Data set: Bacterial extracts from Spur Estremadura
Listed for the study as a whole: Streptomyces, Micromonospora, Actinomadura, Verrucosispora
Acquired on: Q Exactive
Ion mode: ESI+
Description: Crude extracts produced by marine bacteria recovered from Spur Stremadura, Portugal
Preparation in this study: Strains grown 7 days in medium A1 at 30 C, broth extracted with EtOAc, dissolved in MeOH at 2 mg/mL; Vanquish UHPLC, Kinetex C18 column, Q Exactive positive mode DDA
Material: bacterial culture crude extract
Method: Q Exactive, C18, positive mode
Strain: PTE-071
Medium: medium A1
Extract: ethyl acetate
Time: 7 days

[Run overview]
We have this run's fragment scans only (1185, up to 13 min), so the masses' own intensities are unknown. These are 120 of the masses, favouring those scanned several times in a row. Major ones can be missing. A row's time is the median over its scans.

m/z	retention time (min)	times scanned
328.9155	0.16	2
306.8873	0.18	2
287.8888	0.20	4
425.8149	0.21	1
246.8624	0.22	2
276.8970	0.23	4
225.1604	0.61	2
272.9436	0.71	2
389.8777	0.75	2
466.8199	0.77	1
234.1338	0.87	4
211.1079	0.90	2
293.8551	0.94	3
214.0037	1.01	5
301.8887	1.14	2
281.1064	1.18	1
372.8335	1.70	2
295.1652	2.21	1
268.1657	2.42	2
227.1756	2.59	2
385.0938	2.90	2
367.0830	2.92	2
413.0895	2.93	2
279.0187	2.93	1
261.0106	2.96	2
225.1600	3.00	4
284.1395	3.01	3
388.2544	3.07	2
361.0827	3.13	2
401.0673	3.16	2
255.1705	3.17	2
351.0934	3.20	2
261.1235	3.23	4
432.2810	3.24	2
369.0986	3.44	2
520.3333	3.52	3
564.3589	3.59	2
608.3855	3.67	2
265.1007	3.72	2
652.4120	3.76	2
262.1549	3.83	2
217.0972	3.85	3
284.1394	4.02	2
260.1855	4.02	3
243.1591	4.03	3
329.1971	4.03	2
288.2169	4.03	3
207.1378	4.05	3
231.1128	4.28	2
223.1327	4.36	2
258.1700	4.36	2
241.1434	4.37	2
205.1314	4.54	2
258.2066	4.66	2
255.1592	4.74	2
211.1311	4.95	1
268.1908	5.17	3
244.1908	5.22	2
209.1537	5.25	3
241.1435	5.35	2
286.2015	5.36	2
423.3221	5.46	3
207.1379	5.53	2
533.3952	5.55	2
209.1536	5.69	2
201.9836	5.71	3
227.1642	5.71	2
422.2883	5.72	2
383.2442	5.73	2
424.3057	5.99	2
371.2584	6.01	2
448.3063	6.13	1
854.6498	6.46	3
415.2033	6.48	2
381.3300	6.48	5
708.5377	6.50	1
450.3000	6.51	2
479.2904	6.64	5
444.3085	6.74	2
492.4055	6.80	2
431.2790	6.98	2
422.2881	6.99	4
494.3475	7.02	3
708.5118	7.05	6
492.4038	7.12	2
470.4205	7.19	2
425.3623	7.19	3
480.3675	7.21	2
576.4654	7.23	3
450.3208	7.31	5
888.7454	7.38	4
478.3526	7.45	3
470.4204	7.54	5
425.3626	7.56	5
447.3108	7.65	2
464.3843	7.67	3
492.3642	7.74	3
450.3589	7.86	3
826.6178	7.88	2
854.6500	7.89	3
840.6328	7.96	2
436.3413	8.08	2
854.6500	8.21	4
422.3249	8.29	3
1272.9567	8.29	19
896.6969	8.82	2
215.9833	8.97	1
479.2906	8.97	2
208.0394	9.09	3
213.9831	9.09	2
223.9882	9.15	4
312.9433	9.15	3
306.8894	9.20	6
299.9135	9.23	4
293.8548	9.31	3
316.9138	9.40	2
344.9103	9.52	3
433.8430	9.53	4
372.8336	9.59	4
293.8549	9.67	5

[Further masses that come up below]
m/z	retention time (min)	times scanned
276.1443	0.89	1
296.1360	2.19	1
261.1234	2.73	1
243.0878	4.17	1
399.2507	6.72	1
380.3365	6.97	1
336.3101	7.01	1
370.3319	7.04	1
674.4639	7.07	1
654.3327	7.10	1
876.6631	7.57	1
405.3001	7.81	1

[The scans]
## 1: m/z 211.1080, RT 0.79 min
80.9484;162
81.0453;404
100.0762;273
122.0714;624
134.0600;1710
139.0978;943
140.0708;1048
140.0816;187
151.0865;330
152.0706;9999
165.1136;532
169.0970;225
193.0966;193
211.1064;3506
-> Tentatively CC(=O)NCc1c(CO)cnc(C)c1O (C10H14N2O3, [M+H]+). (p = 0.62). Class: Pyridines and derivatives.
Annotated peaks: 81.0453 = C4H5N2+; 134.0600 = C8H8NO+ (loss of C2H7NO2); 140.0708 = C7H10NO2+ (loss of C3H5NO); 152.0706 = C8H10NO2+ (loss of C2H5NO); 211.1064 = C10H15N2O3+ (precursor)
Candidates for C10H14N2O3 [M+H]+, with the chance of each: CC(=O)NCc1c(CO)cnc(C)c1O (0.62); CC(=O)NCc1c(C)cc(C)n(O)c1=O (0.04); CC(=O)OCc1cnc(C)c(O)c1CN (0.04); something else (0.30)

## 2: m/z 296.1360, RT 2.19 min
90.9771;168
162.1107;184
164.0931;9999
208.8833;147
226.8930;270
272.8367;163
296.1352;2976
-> Tentatively N6,N6-Dimethyladenosine, CN(C)c1ncnc2c1ncn2C1OC(CO)C(O)C1O (C12H17N5O4, [M+H]+). (p = 0.56).
Annotated peaks: 164.0931 = C7H10N5+; 296.1352 = C12H18N5O4+ (precursor)
Candidates for C12H17N5O4 [M+H]+, with the chance of each: N6,N6-Dimethyladenosine, CN(C)c1ncnc2c1ncn2C1OC(CO)C(O)C1O (0.56); something else (0.44)

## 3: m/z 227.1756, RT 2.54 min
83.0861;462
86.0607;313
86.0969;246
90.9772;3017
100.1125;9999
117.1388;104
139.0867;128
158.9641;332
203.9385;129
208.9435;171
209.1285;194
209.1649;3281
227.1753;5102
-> Tentatively 1,8-diazacyclotetradecane-2,7-dione, O=C1CCCCC(=O)NCCCCCCN1 (C12H22N2O2, [M+H]+). (p = 0.65).
Annotated peaks: 83.0861 = C6H11+; 100.1125 = C6H14N+; 209.1649 = C12H21N2O+ (loss of H2O); 227.1753 = C12H23N2O2+ (precursor)
Candidates for C12H22N2O2 [M+H]+, with the chance of each: 1,8-diazacyclotetradecane-2,7-dione, O=C1CCCCC(=O)NCCCCCCN1 (0.65); something else (0.35)

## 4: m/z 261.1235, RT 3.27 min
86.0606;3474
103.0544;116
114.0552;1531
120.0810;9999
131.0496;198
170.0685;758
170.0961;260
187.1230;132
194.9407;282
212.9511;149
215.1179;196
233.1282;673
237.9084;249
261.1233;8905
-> Formula C14H16N2O3, ion [M+H]+. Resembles cyclo(Phe-4-Hyp) (OC1CC2C(=O)NC(Cc3ccccc3)C(=O)N2C1) but not peak for peak; possibly an isomer. The isomer cyclo(-L-Phe-D-6-Hyp) (O=C1C(Cc2ccccc2)NC(=O)C2(O)CCCN12) fits about as well. (Carboxylic acids and derivatives).
Annotated peaks: 103.0544 = C8H7+; 114.0552 = C5H8NO2+; 120.0810 = C8H10N+; 131.0496 = C9H7O+; 187.1230 = C12H15N2+ (loss of C2H2O3); 215.1179 = C13H15N2O+ (loss of CH2O2); 233.1282 = C13H17N2O2+ (loss of CO); 261.1233 = C14H17N2O3+ (precursor)

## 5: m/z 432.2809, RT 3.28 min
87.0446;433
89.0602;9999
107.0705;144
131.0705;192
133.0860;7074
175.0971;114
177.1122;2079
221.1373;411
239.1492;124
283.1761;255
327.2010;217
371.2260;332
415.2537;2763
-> Likely Nonaethylene glycol, OCCOCCOCCOCCOCCOCCOCCOCCOCCO (C18H38O10, [M+NH4]+). (p = 0.88). Class: Organooxygen compounds.
Annotated peaks: 87.0446 = C4H7O2+; 89.0602 = C4H9O2+ from *CCOCCO; 133.0860 = C6H13O3+ from *CCOCCOCCO; 177.1122 = C8H17O4+ from *CCOCCOCCOCCO; 415.2537 = C18H39O10+ (loss of NH3)
Candidates for C18H38O10 [M+NH4]+, with the chance of each: Nonaethylene glycol, OCCOCCOCCOCCOCCOCCOCCOCCOCCO (0.88); something else (0.12)

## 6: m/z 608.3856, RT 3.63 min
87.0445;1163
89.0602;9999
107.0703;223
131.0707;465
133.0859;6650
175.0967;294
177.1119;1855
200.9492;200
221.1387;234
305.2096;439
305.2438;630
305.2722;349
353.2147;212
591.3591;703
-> Formula C26H54O14, ion [M+NH4]+. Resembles HO-PEG13-OH (OCCOCCOCCOCCOCCOCCOCCOCCOCCOCCOCCOCCOCCO) but not peak for peak; possibly an isomer.
Annotated peaks: 87.0445 = C4H7O2+; 89.0602 = C4H9O2+; 133.0859 = C6H13O3+; 177.1119 = C8H17O4+; 221.1387 = C10H21O5+

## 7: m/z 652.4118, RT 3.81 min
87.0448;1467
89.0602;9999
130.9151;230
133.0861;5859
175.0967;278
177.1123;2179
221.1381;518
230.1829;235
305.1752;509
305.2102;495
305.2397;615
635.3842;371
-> [M+NH4]+ of C28H58O15. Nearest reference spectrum HO-PEG14-OH, OCCOCCOCCOCCOCCOCCOCCOCCOCCOCCOCCOCCOCCOCCO; the fit is partial, so an isomer is as likely.
Annotated peaks: 87.0448 = C4H7O2+; 89.0602 = C4H9O2+; 133.0861 = C6H13O3+; 175.0967 = C8H15O4+; 177.1123 = C8H17O4+; 221.1381 = C10H21O5+

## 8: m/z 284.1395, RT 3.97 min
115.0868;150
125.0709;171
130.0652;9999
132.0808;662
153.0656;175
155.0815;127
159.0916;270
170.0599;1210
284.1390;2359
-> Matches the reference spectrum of cyclo(L-Trp-L-Pro). Formula C16H17N3O2, ion [M+H]+, structure O=C1NC(Cc2c[nH]c3ccccc23)C(=O)N2CCCC12. Belongs to Organic acids and derivatives / Carboxylic acids and derivatives.
Annotated peaks: 115.0868 = C5H11N2O+; 125.0709 = C6H9N2O+; 130.0652 = C9H8N+ indolylmethyl (quinolinium); 132.0808 = C9H10N+ from *Cc1c[nH]c2ccccc12; 153.0656 = C7H9N2O2+ from *C1NC(=O)C2CCCN2C1=O; 155.0815 = C7H11N2O2+ from *C1NC(=O)C2CCCN2C1=O; 159.0916 = C10H11N2+ tryptophan immonium; 170.0599 = C11H8NO+; 284.1390 = C16H18N3O2+ (precursor)

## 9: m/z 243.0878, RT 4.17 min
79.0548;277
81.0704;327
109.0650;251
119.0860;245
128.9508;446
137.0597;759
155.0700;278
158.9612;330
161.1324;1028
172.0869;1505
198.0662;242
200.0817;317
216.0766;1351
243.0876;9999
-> Likely lumichrome, Cc1cc2nc3[nH]c(=O)[nH]c(=O)c3nc2cc1C (C12H10N4O2, [M+H]+). (p = 0.79). Class: Pteridines and derivatives.
Annotated peaks: 79.0548 = C6H7+; 119.0860 = C9H11+; 137.0597 = C8H9O2+; 172.0869 = C10H10N3+ (loss of C2HNO2); 198.0662 = C11H8N3O+ (loss of CH3NO); 200.0817 = C11H10N3O+ (loss of HNCO); 216.0766 = C11H10N3O2+ (loss of HCN); 243.0876 = C12H11N4O2+ (precursor)
Candidates for C12H10N4O2 [M+H]+, with the chance of each: lumichrome, Cc1cc2nc3[nH]c(=O)[nH]c(=O)c3nc2cc1C (0.79); 8,9-dimethyl-1H-pyrimido[5,4-c]cinnoline-2,4-dione, Cc1cc2nnc3c(=O)[nH]c(=O)[nH]c3c2cc1C (0.03); something else (0.18)

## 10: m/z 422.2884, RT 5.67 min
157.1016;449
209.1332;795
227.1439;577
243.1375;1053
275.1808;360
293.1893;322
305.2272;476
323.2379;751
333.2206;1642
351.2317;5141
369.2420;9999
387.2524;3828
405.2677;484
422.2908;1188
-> Tentatively 3a-7,12-diketo-cholanic-acid, CC(CCC(=O)O)C1CCC2C3C(=O)CC4CC(O)CCC4(C)C3CC(=O)C12C or a related isomer (C24H36O5, [M+NH4]+). (p = 0.69). Class: Steroids and steroid derivatives.
Annotated peaks: 157.1016 = C12H13+; 209.1332 = C16H17+; 227.1439 = C16H19O+; 305.2272 = C23H29+; 323.2379 = C23H31O+; 333.2206 = C24H29O+; 351.2317 = C24H31O2+; 369.2420 = C24H33O3+ (loss of 2 H2O + NH3); 387.2524 = C24H35O4+ (loss of H2O + NH3); 422.2908 = C24H40NO5+ (precursor)
Candidates for C24H36O5 [M+NH4]+, with the chance of each: 3a-7,12-diketo-cholanic-acid, CC(CCC(=O)O)C1CCC2C3C(=O)CC4CC(O)CCC4(C)C3CC(=O)C12C (0.46); something else (0.54)

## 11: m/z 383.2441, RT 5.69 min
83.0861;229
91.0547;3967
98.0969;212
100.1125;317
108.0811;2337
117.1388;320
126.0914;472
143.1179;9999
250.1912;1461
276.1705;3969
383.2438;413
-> Likely 1-benzyl-3-[6-(benzylcarbamoylamino)hexyl]urea, O=C(NCCCCCCNC(=O)NCc1ccccc1)NCc1ccccc1 (C22H30N4O2, [M+H]+). (p = 0.74). Class: Benzene and substituted derivatives.
Annotated peaks: 91.0547 = C7H7+ benzyl/tropylium; 108.0811 = C7H10N+ from *NCc1ccccc1; 126.0914 = C7H12NO+; 143.1179 = C7H15N2O+; 250.1912 = C14H24N3O+ from *NCCCCCCNC(=O)NCc1ccccc1; 276.1705 = C15H22N3O2+ from *C(=O)NCCCCCCNC(=O)NCc1ccccc1; 383.2438 = C22H31N4O2+ (precursor)
Candidates for C22H30N4O2 [M+H]+, with the chance of each: 1-benzyl-3-[6-(benzylcarbamoylamino)hexyl]urea, O=C(NCCCCCCNC(=O)NCc1ccccc1)NCc1ccccc1 (0.74); something else (0.26)

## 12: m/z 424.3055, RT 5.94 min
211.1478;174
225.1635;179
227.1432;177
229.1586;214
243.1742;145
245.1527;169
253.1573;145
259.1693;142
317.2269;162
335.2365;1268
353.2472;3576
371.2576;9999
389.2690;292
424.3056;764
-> [M+NH4]+ of C24H38O5; probably 3-Dehydrocholic acid, CC(CCC(=O)O)C1CCC2C3C(O)CC4CC(=O)CCC4(C)C3CC(O)C12C or a near isomer. (p = 0.87). Class: Steroids and steroid derivatives.
Annotated peaks: 335.2365 = C24H31O+; 353.2472 = C24H33O2+; 371.2576 = C24H35O3+ (loss of 2 H2O + NH3); 424.3056 = C24H42NO5+ (precursor)
Candidates for C24H38O5 [M+NH4]+, with the chance of each: 3-Dehydrocholic acid, CC(CCC(=O)O)C1CCC2C3C(O)CC4CC(=O)CCC4(C)C3CC(O)C12C (0.29); something else (0.71)

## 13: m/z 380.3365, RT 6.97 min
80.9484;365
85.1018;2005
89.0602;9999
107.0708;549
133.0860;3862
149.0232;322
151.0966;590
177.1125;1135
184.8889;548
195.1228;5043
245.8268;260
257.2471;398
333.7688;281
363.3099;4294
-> [M+NH4]+ of C20H42O5; probably 3,6,9,12-Tetraoxatetracosan-1-ol, CCCCCCCCCCCCOCCOCCOCCOCCO or a near isomer. (p = 0.73). Class: Organooxygen compounds.
Annotated peaks: 85.1018 = C6H13+; 107.0708 = C4H11O3+; 151.0966 = C6H15O4+; 195.1228 = C8H19O5+; 363.3099 = C20H43O5+ (loss of NH3)

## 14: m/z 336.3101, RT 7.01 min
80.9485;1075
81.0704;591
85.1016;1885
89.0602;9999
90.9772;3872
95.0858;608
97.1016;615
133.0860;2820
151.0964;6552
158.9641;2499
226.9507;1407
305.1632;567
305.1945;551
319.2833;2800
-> Tentatively Triethylene Glycol Monododecyl Ether, CCCCCCCCCCCCOCCOCCOCCO or a related isomer (C18H38O4, [M+NH4]+). (p = 0.70). Class: Organooxygen compounds.
Annotated peaks: 81.0704 = C6H9+; 85.1016 = C6H13+; 95.0858 = C7H11+; 97.1016 = C7H13+; 151.0964 = C6H15O4+; 319.2833 = C18H39O4+ (loss of NH3)

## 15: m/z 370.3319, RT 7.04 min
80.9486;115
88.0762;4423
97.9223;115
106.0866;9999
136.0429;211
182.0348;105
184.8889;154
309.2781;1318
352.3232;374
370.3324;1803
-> Probably FA 18:1 amide of diethanolamine, C22H43NO3, as [M+H]+. (p = 0.77).
Annotated peaks: 88.0762 = C4H10NO+; 106.0866 = C4H12NO2+; 309.2781 = C20H37O2+ (loss of C2H7NO); 370.3324 = C22H44NO3+ (precursor)

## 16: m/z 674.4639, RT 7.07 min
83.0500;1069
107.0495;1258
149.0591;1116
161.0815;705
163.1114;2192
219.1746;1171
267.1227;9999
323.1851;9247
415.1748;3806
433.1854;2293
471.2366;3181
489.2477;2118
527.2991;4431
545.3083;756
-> Likely CC(C)(C)c1cc(CCC(=O)OCC(CO)(CO)COC(=O)CCc2cc(C(C)(C)C)c(O)c(C(C)(C)C)c2)cc(C(C)(C)C)c1O (C39H60O8, [M+NH4]+). (p = 0.77). Class: Benzene and substituted derivatives.
Annotated peaks: 83.0500 = C5H7O+; 107.0495 = C7H7O+ hydroxybenzyl; 149.0591 = C9H9O2+; 161.0815 = C7H13O4+; 163.1114 = C11H15O+; 219.1746 = C15H23O+ from *Cc1cc(C(C)(C)C)c(O)c(C(C)(C)C)c1; 267.1227 = C14H19O5+; 323.1851 = C18H27O5+; 433.1854 = C23H29O8+; 489.2477 = C27H37O8+
Candidates for C39H60O8 [M+NH4]+, with the chance of each: CC(C)(C)c1cc(CCC(=O)OCC(CO)(CO)COC(=O)CCc2cc(C(C)(C)C)c(O)c(C(C)(C)C)c2)cc(C(C)(C)C)c1O (0.77); something else (0.23)

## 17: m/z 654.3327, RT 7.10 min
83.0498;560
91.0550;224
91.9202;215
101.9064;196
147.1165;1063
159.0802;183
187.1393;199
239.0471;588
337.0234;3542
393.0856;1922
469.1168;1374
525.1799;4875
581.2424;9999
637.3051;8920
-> Tentatively CC(C)(C)c1ccc(OP2(=O)OCC3(CO2)COP(=O)(Oc2ccc(C(C)(C)C)cc2C(C)(C)C)OC3)c(C(C)(C)C)c1 (C33H50O8P2, [M+NH4]+). (p = 0.66). Class: Organic phosphoric acids and derivatives.
Annotated peaks: 83.0498 = C5H7O+; 147.1165 = C11H15+; 239.0471 = C11H12O4P+; 337.0234 = C11H15O8P2+; 393.0856 = C15H23O8P2+; 469.1168 = C21H27O8P2+; 525.1799 = C25H35O8P2+; 581.2424 = C29H43O8P2+ (loss of C4H11N); 637.3051 = C33H51O8P2+ (loss of NH3)
Candidates for C33H50O8P2 [M+NH4]+, with the chance of each: CC(C)(C)c1ccc(OP2(=O)OCC3(CO2)COP(=O)(Oc2ccc(C(C)(C)C)cc2C(C)(C)C)OC3)c(C(C)(C)C)c1 (0.66); something else (0.34)

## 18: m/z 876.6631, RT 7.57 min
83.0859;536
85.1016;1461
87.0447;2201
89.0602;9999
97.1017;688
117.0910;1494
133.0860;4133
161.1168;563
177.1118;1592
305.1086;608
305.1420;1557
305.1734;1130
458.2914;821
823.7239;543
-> Tentatively CCCCCCCCCCCCCCCCOCCOCCOCCOCCOCCOCCOCCOCCOCCOCCOCCOCCOCCOCCO or a related isomer (C44H90O15, [M+NH4]+). (p = 0.52). Class: Organooxygen compounds.
Annotated peaks: 83.0859 = C6H11+; 85.1016 = C6H13+; 87.0447 = C4H7O2+; 89.0602 = C4H9O2+; 97.1017 = C7H13+; 117.0910 = C6H13O2+; 133.0860 = C6H13O3+; 161.1168 = C8H17O3+; 177.1118 = C8H17O4+; 305.1086 = C9H21O11+; 305.1420 = C20H19NO2+•; 458.2914 = C27H40NO5+
Candidates for C44H90O15 [M+NH4]+, with the chance of each: CCCCCCCCCCCCCCCCOCCOCCOCCOCCOCCOCCOCCOCCOCCOCCOCCOCCOCCOCCO (0.43); something else (0.57)

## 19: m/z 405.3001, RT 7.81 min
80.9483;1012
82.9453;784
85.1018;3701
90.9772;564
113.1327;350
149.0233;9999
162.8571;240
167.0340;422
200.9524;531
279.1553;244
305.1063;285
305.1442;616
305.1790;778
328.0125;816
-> Tentatively 2-O-(6-methylheptyl) 1-O-nonyl benzene-1,2-dicarboxylate, CCCCCCCCCOC(=O)c1ccccc1C(=O)OCCCCCC(C)C or a related isomer (C25H40O4, [M+H]+). (p = 0.52). Class: Benzene and substituted derivatives.
Annotated peaks: 85.1018 = C6H13+; 149.0233 = C8H5O3+; 167.0340 = C8H7O4+

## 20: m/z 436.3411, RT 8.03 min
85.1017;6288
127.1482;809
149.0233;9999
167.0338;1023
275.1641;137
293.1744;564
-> [M+NH4]+ of C26H42O4; probably Diisononyl phthalate, CC(C)CCCCCCOC(=O)c1ccccc1C(=O)OCCCCCCC(C)C or a near isomer. (p = 0.75). Class: Benzene and substituted derivatives.
Annotated peaks: 85.1017 = C6H13+; 127.1482 = C9H19+; 149.0233 = C8H5O3+; 167.0338 = C8H7O4+; 293.1744 = C17H25O4+

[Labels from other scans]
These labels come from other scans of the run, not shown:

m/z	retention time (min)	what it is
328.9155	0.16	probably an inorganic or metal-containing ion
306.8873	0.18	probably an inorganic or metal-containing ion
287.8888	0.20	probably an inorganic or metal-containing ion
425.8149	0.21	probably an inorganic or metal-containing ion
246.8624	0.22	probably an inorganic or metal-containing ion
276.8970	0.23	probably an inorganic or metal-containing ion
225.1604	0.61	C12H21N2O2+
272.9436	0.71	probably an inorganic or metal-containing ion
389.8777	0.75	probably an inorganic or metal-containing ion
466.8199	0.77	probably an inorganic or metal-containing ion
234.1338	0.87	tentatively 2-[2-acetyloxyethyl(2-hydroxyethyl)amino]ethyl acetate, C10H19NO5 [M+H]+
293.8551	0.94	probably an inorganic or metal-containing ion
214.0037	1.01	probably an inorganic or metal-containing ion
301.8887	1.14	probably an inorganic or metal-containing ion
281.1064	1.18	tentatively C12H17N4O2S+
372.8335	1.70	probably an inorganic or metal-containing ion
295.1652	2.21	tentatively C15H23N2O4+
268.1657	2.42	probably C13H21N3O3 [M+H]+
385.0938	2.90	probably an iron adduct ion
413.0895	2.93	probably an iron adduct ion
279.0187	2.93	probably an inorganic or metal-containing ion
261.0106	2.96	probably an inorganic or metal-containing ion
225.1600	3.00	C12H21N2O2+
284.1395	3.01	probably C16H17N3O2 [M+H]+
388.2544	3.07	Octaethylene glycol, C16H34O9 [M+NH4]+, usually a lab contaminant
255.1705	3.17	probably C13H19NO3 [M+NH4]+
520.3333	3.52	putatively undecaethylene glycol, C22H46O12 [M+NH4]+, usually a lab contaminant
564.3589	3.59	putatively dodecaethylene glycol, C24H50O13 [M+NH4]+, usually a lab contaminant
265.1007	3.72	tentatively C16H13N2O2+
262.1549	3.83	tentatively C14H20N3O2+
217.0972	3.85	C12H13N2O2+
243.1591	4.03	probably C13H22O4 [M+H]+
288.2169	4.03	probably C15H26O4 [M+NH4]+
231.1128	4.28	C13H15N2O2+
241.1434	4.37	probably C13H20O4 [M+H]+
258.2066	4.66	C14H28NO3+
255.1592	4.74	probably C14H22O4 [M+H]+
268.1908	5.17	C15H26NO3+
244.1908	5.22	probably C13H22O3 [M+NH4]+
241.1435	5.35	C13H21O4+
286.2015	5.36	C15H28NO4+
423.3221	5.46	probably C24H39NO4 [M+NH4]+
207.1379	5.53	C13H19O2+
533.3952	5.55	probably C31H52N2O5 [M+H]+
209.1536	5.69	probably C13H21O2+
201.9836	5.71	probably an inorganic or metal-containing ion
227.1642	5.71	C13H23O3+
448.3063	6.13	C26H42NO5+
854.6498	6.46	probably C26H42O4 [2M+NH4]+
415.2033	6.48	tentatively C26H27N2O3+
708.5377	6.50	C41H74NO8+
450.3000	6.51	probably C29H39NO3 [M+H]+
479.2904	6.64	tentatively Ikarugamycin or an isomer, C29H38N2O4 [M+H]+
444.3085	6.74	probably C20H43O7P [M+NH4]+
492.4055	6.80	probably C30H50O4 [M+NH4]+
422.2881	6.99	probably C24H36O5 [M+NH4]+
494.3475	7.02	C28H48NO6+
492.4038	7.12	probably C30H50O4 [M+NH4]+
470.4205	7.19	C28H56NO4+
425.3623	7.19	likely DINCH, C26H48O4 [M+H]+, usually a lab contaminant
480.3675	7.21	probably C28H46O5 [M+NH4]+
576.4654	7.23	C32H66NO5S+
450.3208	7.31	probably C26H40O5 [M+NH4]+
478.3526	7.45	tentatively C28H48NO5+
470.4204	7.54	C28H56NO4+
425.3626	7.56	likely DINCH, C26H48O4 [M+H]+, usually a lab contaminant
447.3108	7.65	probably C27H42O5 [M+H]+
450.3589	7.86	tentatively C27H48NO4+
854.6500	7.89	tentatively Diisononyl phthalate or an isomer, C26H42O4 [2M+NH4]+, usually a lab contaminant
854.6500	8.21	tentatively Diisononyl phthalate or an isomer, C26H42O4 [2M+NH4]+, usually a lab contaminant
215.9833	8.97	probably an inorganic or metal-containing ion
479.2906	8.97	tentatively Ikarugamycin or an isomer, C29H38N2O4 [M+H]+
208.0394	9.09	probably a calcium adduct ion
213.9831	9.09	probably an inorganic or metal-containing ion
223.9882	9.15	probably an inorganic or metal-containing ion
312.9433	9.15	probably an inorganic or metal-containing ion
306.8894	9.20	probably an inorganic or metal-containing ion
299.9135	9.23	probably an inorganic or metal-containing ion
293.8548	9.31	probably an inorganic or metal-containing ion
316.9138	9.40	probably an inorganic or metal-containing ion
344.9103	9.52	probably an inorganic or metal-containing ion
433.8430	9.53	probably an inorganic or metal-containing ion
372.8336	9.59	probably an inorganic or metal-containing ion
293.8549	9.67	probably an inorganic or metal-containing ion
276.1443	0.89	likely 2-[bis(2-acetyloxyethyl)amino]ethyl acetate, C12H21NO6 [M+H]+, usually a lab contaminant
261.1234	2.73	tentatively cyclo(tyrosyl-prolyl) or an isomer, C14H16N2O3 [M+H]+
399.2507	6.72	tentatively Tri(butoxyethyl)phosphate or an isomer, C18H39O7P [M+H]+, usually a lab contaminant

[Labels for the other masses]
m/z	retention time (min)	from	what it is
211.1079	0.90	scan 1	tentatively CC(=O)NCc1c(CO)cnc(C)c1O, C10H14N2O3 [M+H]+
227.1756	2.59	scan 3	tentatively 1,8-diazacyclotetradecane-2,7-dione, C12H22N2O2 [M+H]+, usually a lab contaminant
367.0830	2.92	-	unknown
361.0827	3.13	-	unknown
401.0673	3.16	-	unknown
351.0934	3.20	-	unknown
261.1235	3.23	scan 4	tentatively cyclo(Phe-4-Hyp) or an isomer, C14H16N2O3 [M+H]+
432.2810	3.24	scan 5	likely Nonaethylene glycol, C18H38O10 [M+NH4]+, usually a lab contaminant
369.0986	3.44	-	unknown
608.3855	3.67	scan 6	tentatively HO-PEG13-OH or an isomer, C26H54O14 [M+NH4]+, usually a lab contaminant
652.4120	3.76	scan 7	tentatively HO-PEG14-OH or an isomer, C28H58O15 [M+NH4]+, usually a lab contaminant
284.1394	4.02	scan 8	putatively cyclo(L-Trp-L-Pro), C16H17N3O2 [M+H]+
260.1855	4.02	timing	probably [M+NH4]+ of the molecule that gives 243.1591 (C13H22O4)
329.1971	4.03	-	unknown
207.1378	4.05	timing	probably [M+H-2H2O]+ of the molecule that gives 243.1591 (C13H22O4)
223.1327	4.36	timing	probably [M+H-H2O]+ of the molecule that gives 241.1434 (C13H20O4)
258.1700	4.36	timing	probably [M+NH4]+ of the molecule that gives 241.1434 (C13H20O4)
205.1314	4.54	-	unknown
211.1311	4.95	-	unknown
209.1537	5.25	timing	probably [M+H-H2O]+ of the molecule that gives 244.1908 (C13H22O3)
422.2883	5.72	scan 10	tentatively 3a-7,12-diketo-cholanic-acid or an isomer, C24H36O5 [M+NH4]+
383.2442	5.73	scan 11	likely 1-benzyl-3-[6-(benzylcarbamoylamino)hexyl]urea, C22H30N4O2 [M+H]+, usually a lab contaminant
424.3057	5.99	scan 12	likely 3-Dehydrocholic acid or an isomer, C24H38O5 [M+NH4]+
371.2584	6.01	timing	probably [M+H-2H2O]+ of the molecule that gives 424.3057 (likely 3-Dehydrocholic acid or an isomer)
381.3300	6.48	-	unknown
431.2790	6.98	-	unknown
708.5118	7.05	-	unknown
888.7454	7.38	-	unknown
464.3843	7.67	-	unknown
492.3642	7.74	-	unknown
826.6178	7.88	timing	probably [2M+NH4]+ of the molecule that gives 405.3001 (C25H40O4), usually a lab contaminant
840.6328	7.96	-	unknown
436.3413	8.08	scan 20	likely Diisononyl phthalate or an isomer, C26H42O4 [M+NH4]+, usually a lab contaminant
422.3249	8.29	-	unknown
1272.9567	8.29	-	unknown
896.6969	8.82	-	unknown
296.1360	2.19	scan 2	tentatively N6,N6-Dimethyladenosine, C12H17N5O4 [M+H]+
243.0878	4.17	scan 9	likely lumichrome, C12H10N4O2 [M+H]+
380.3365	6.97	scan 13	likely 3,6,9,12-Tetraoxatetracosan-1-ol or an isomer, C20H42O5 [M+NH4]+, usually a lab contaminant
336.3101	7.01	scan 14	tentatively Triethylene Glycol Monododecyl Ether or an isomer, C18H38O4 [M+NH4]+, usually a lab contaminant
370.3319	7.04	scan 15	likely FA 18:1 amide of diethanolamine, C22H43NO3 [M+H]+, usually a lab contaminant
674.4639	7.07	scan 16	likely CC(C)(C)c1cc(CCC(=O)OCC(CO)(CO)COC(=O)CCc2cc(C(C)(C)C)c(O)c(C(C)(C)C)c2)cc(C(C)(C)C)c1O, C39H60O8 [M+NH4]+, usually a lab contaminant
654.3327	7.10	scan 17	tentatively CC(C)(C)c1ccc(OP2(=O)OCC3(CO2)COP(=O)(Oc2ccc(C(C)(C)C)cc2C(C)(C)C)OC3)c(C(C)(C)C)c1, C33H50O8P2 [M+NH4]+, usually a lab contaminant
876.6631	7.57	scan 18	tentatively CCCCCCCCCCCCCCCCOCCOCCOCCOCCOCCOCCOCCOCCOCCOCCOCCOCCOCCOCCO or an isomer, C44H90O15 [M+NH4]+, usually a lab contaminant
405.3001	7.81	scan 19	tentatively 2-O-(6-methylheptyl) 1-O-nonyl benzene-1,2-dicarboxylate or an isomer, C25H40O4 [M+H]+, usually a lab contaminant

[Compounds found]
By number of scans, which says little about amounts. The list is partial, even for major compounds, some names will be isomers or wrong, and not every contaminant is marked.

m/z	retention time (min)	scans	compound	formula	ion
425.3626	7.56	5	likely DINCH, usually a lab contaminant	C26H48O4	[M+H]+
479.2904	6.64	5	tentatively Ikarugamycin or an isomer	C29H38N2O4	[M+H]+
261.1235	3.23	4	tentatively cyclo(Phe-4-Hyp) or an isomer	C14H16N2O3	[M+H]+
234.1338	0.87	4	tentatively 2-[2-acetyloxyethyl(2-hydroxyethyl)amino]ethyl acetate	C10H19NO5	[M+H]+
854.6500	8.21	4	tentatively Diisononyl phthalate or an isomer, usually a lab contaminant	C26H42O4	[2M+NH4]+
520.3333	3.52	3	putatively undecaethylene glycol, usually a lab contaminant	C22H46O12	[M+NH4]+
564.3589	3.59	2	putatively dodecaethylene glycol, usually a lab contaminant	C24H50O13	[M+NH4]+
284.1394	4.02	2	putatively cyclo(L-Trp-L-Pro)	C16H17N3O2	[M+H]+
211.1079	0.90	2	tentatively CC(=O)NCc1c(CO)cnc(C)c1O	C10H14N2O3	[M+H]+
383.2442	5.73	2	likely 1-benzyl-3-[6-(benzylcarbamoylamino)hexyl]urea, usually a lab contaminant	C22H30N4O2	[M+H]+
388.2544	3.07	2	Octaethylene glycol, usually a lab contaminant	C16H34O9	[M+NH4]+
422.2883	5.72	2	tentatively 3a-7,12-diketo-cholanic-acid or an isomer	C24H36O5	[M+NH4]+
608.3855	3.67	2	tentatively HO-PEG13-OH or an isomer, usually a lab contaminant	C26H54O14	[M+NH4]+
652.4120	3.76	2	tentatively HO-PEG14-OH or an isomer, usually a lab contaminant	C28H58O15	[M+NH4]+
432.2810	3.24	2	likely Nonaethylene glycol, usually a lab contaminant	C18H38O10	[M+NH4]+
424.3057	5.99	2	likely 3-Dehydrocholic acid or an isomer	C24H38O5	[M+NH4]+
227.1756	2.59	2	tentatively 1,8-diazacyclotetradecane-2,7-dione, usually a lab contaminant	C12H22N2O2	[M+H]+
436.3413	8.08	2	likely Diisononyl phthalate or an isomer, usually a lab contaminant	C26H42O4	[M+NH4]+
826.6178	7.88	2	tentatively 2-O-(6-methylheptyl) 1-O-nonyl benzene-1,2-dicarboxylate or an isomer, usually a lab contaminant	C25H40O4	probably [2M+NH4]+
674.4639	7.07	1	likely CC(C)(C)c1cc(CCC(=O)OCC(CO)(CO)COC(=O)CCc2cc(C(C)(C)C)c(O)c(C(C)(C)C)c2)cc(C(C)(C)C)c1O, usually a lab contaminant	C39H60O8	[M+NH4]+
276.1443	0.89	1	likely 2-[bis(2-acetyloxyethyl)amino]ethyl acetate, usually a lab contaminant	C12H21NO6	[M+H]+
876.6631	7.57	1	tentatively CCCCCCCCCCCCCCCCOCCOCCOCCOCCOCCOCCOCCOCCOCCOCCOCCOCCOCCOCCO or an isomer, usually a lab contaminant	C44H90O15	[M+NH4]+
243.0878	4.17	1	likely lumichrome	C12H10N4O2	[M+H]+
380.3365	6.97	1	likely 3,6,9,12-Tetraoxatetracosan-1-ol or an isomer, usually a lab contaminant	C20H42O5	[M+NH4]+
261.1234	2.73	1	tentatively cyclo(tyrosyl-prolyl) or an isomer	C14H16N2O3	[M+H]+
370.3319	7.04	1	likely FA 18:1 amide of diethanolamine, usually a lab contaminant	C22H43NO3	[M+H]+
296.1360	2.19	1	tentatively N6,N6-Dimethyladenosine	C12H17N5O4	[M+H]+
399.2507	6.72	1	tentatively Tri(butoxyethyl)phosphate or an isomer, usually a lab contaminant	C18H39O7P	[M+H]+
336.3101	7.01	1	tentatively Triethylene Glycol Monododecyl Ether or an isomer, usually a lab contaminant	C18H38O4	[M+NH4]+
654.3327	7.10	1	tentatively CC(C)(C)c1ccc(OP2(=O)OCC3(CO2)COP(=O)(Oc2ccc(C(C)(C)C)cc2C(C)(C)C)OC3)c(C(C)(C)C)c1, usually a lab contaminant	C33H50O8P2	[M+NH4]+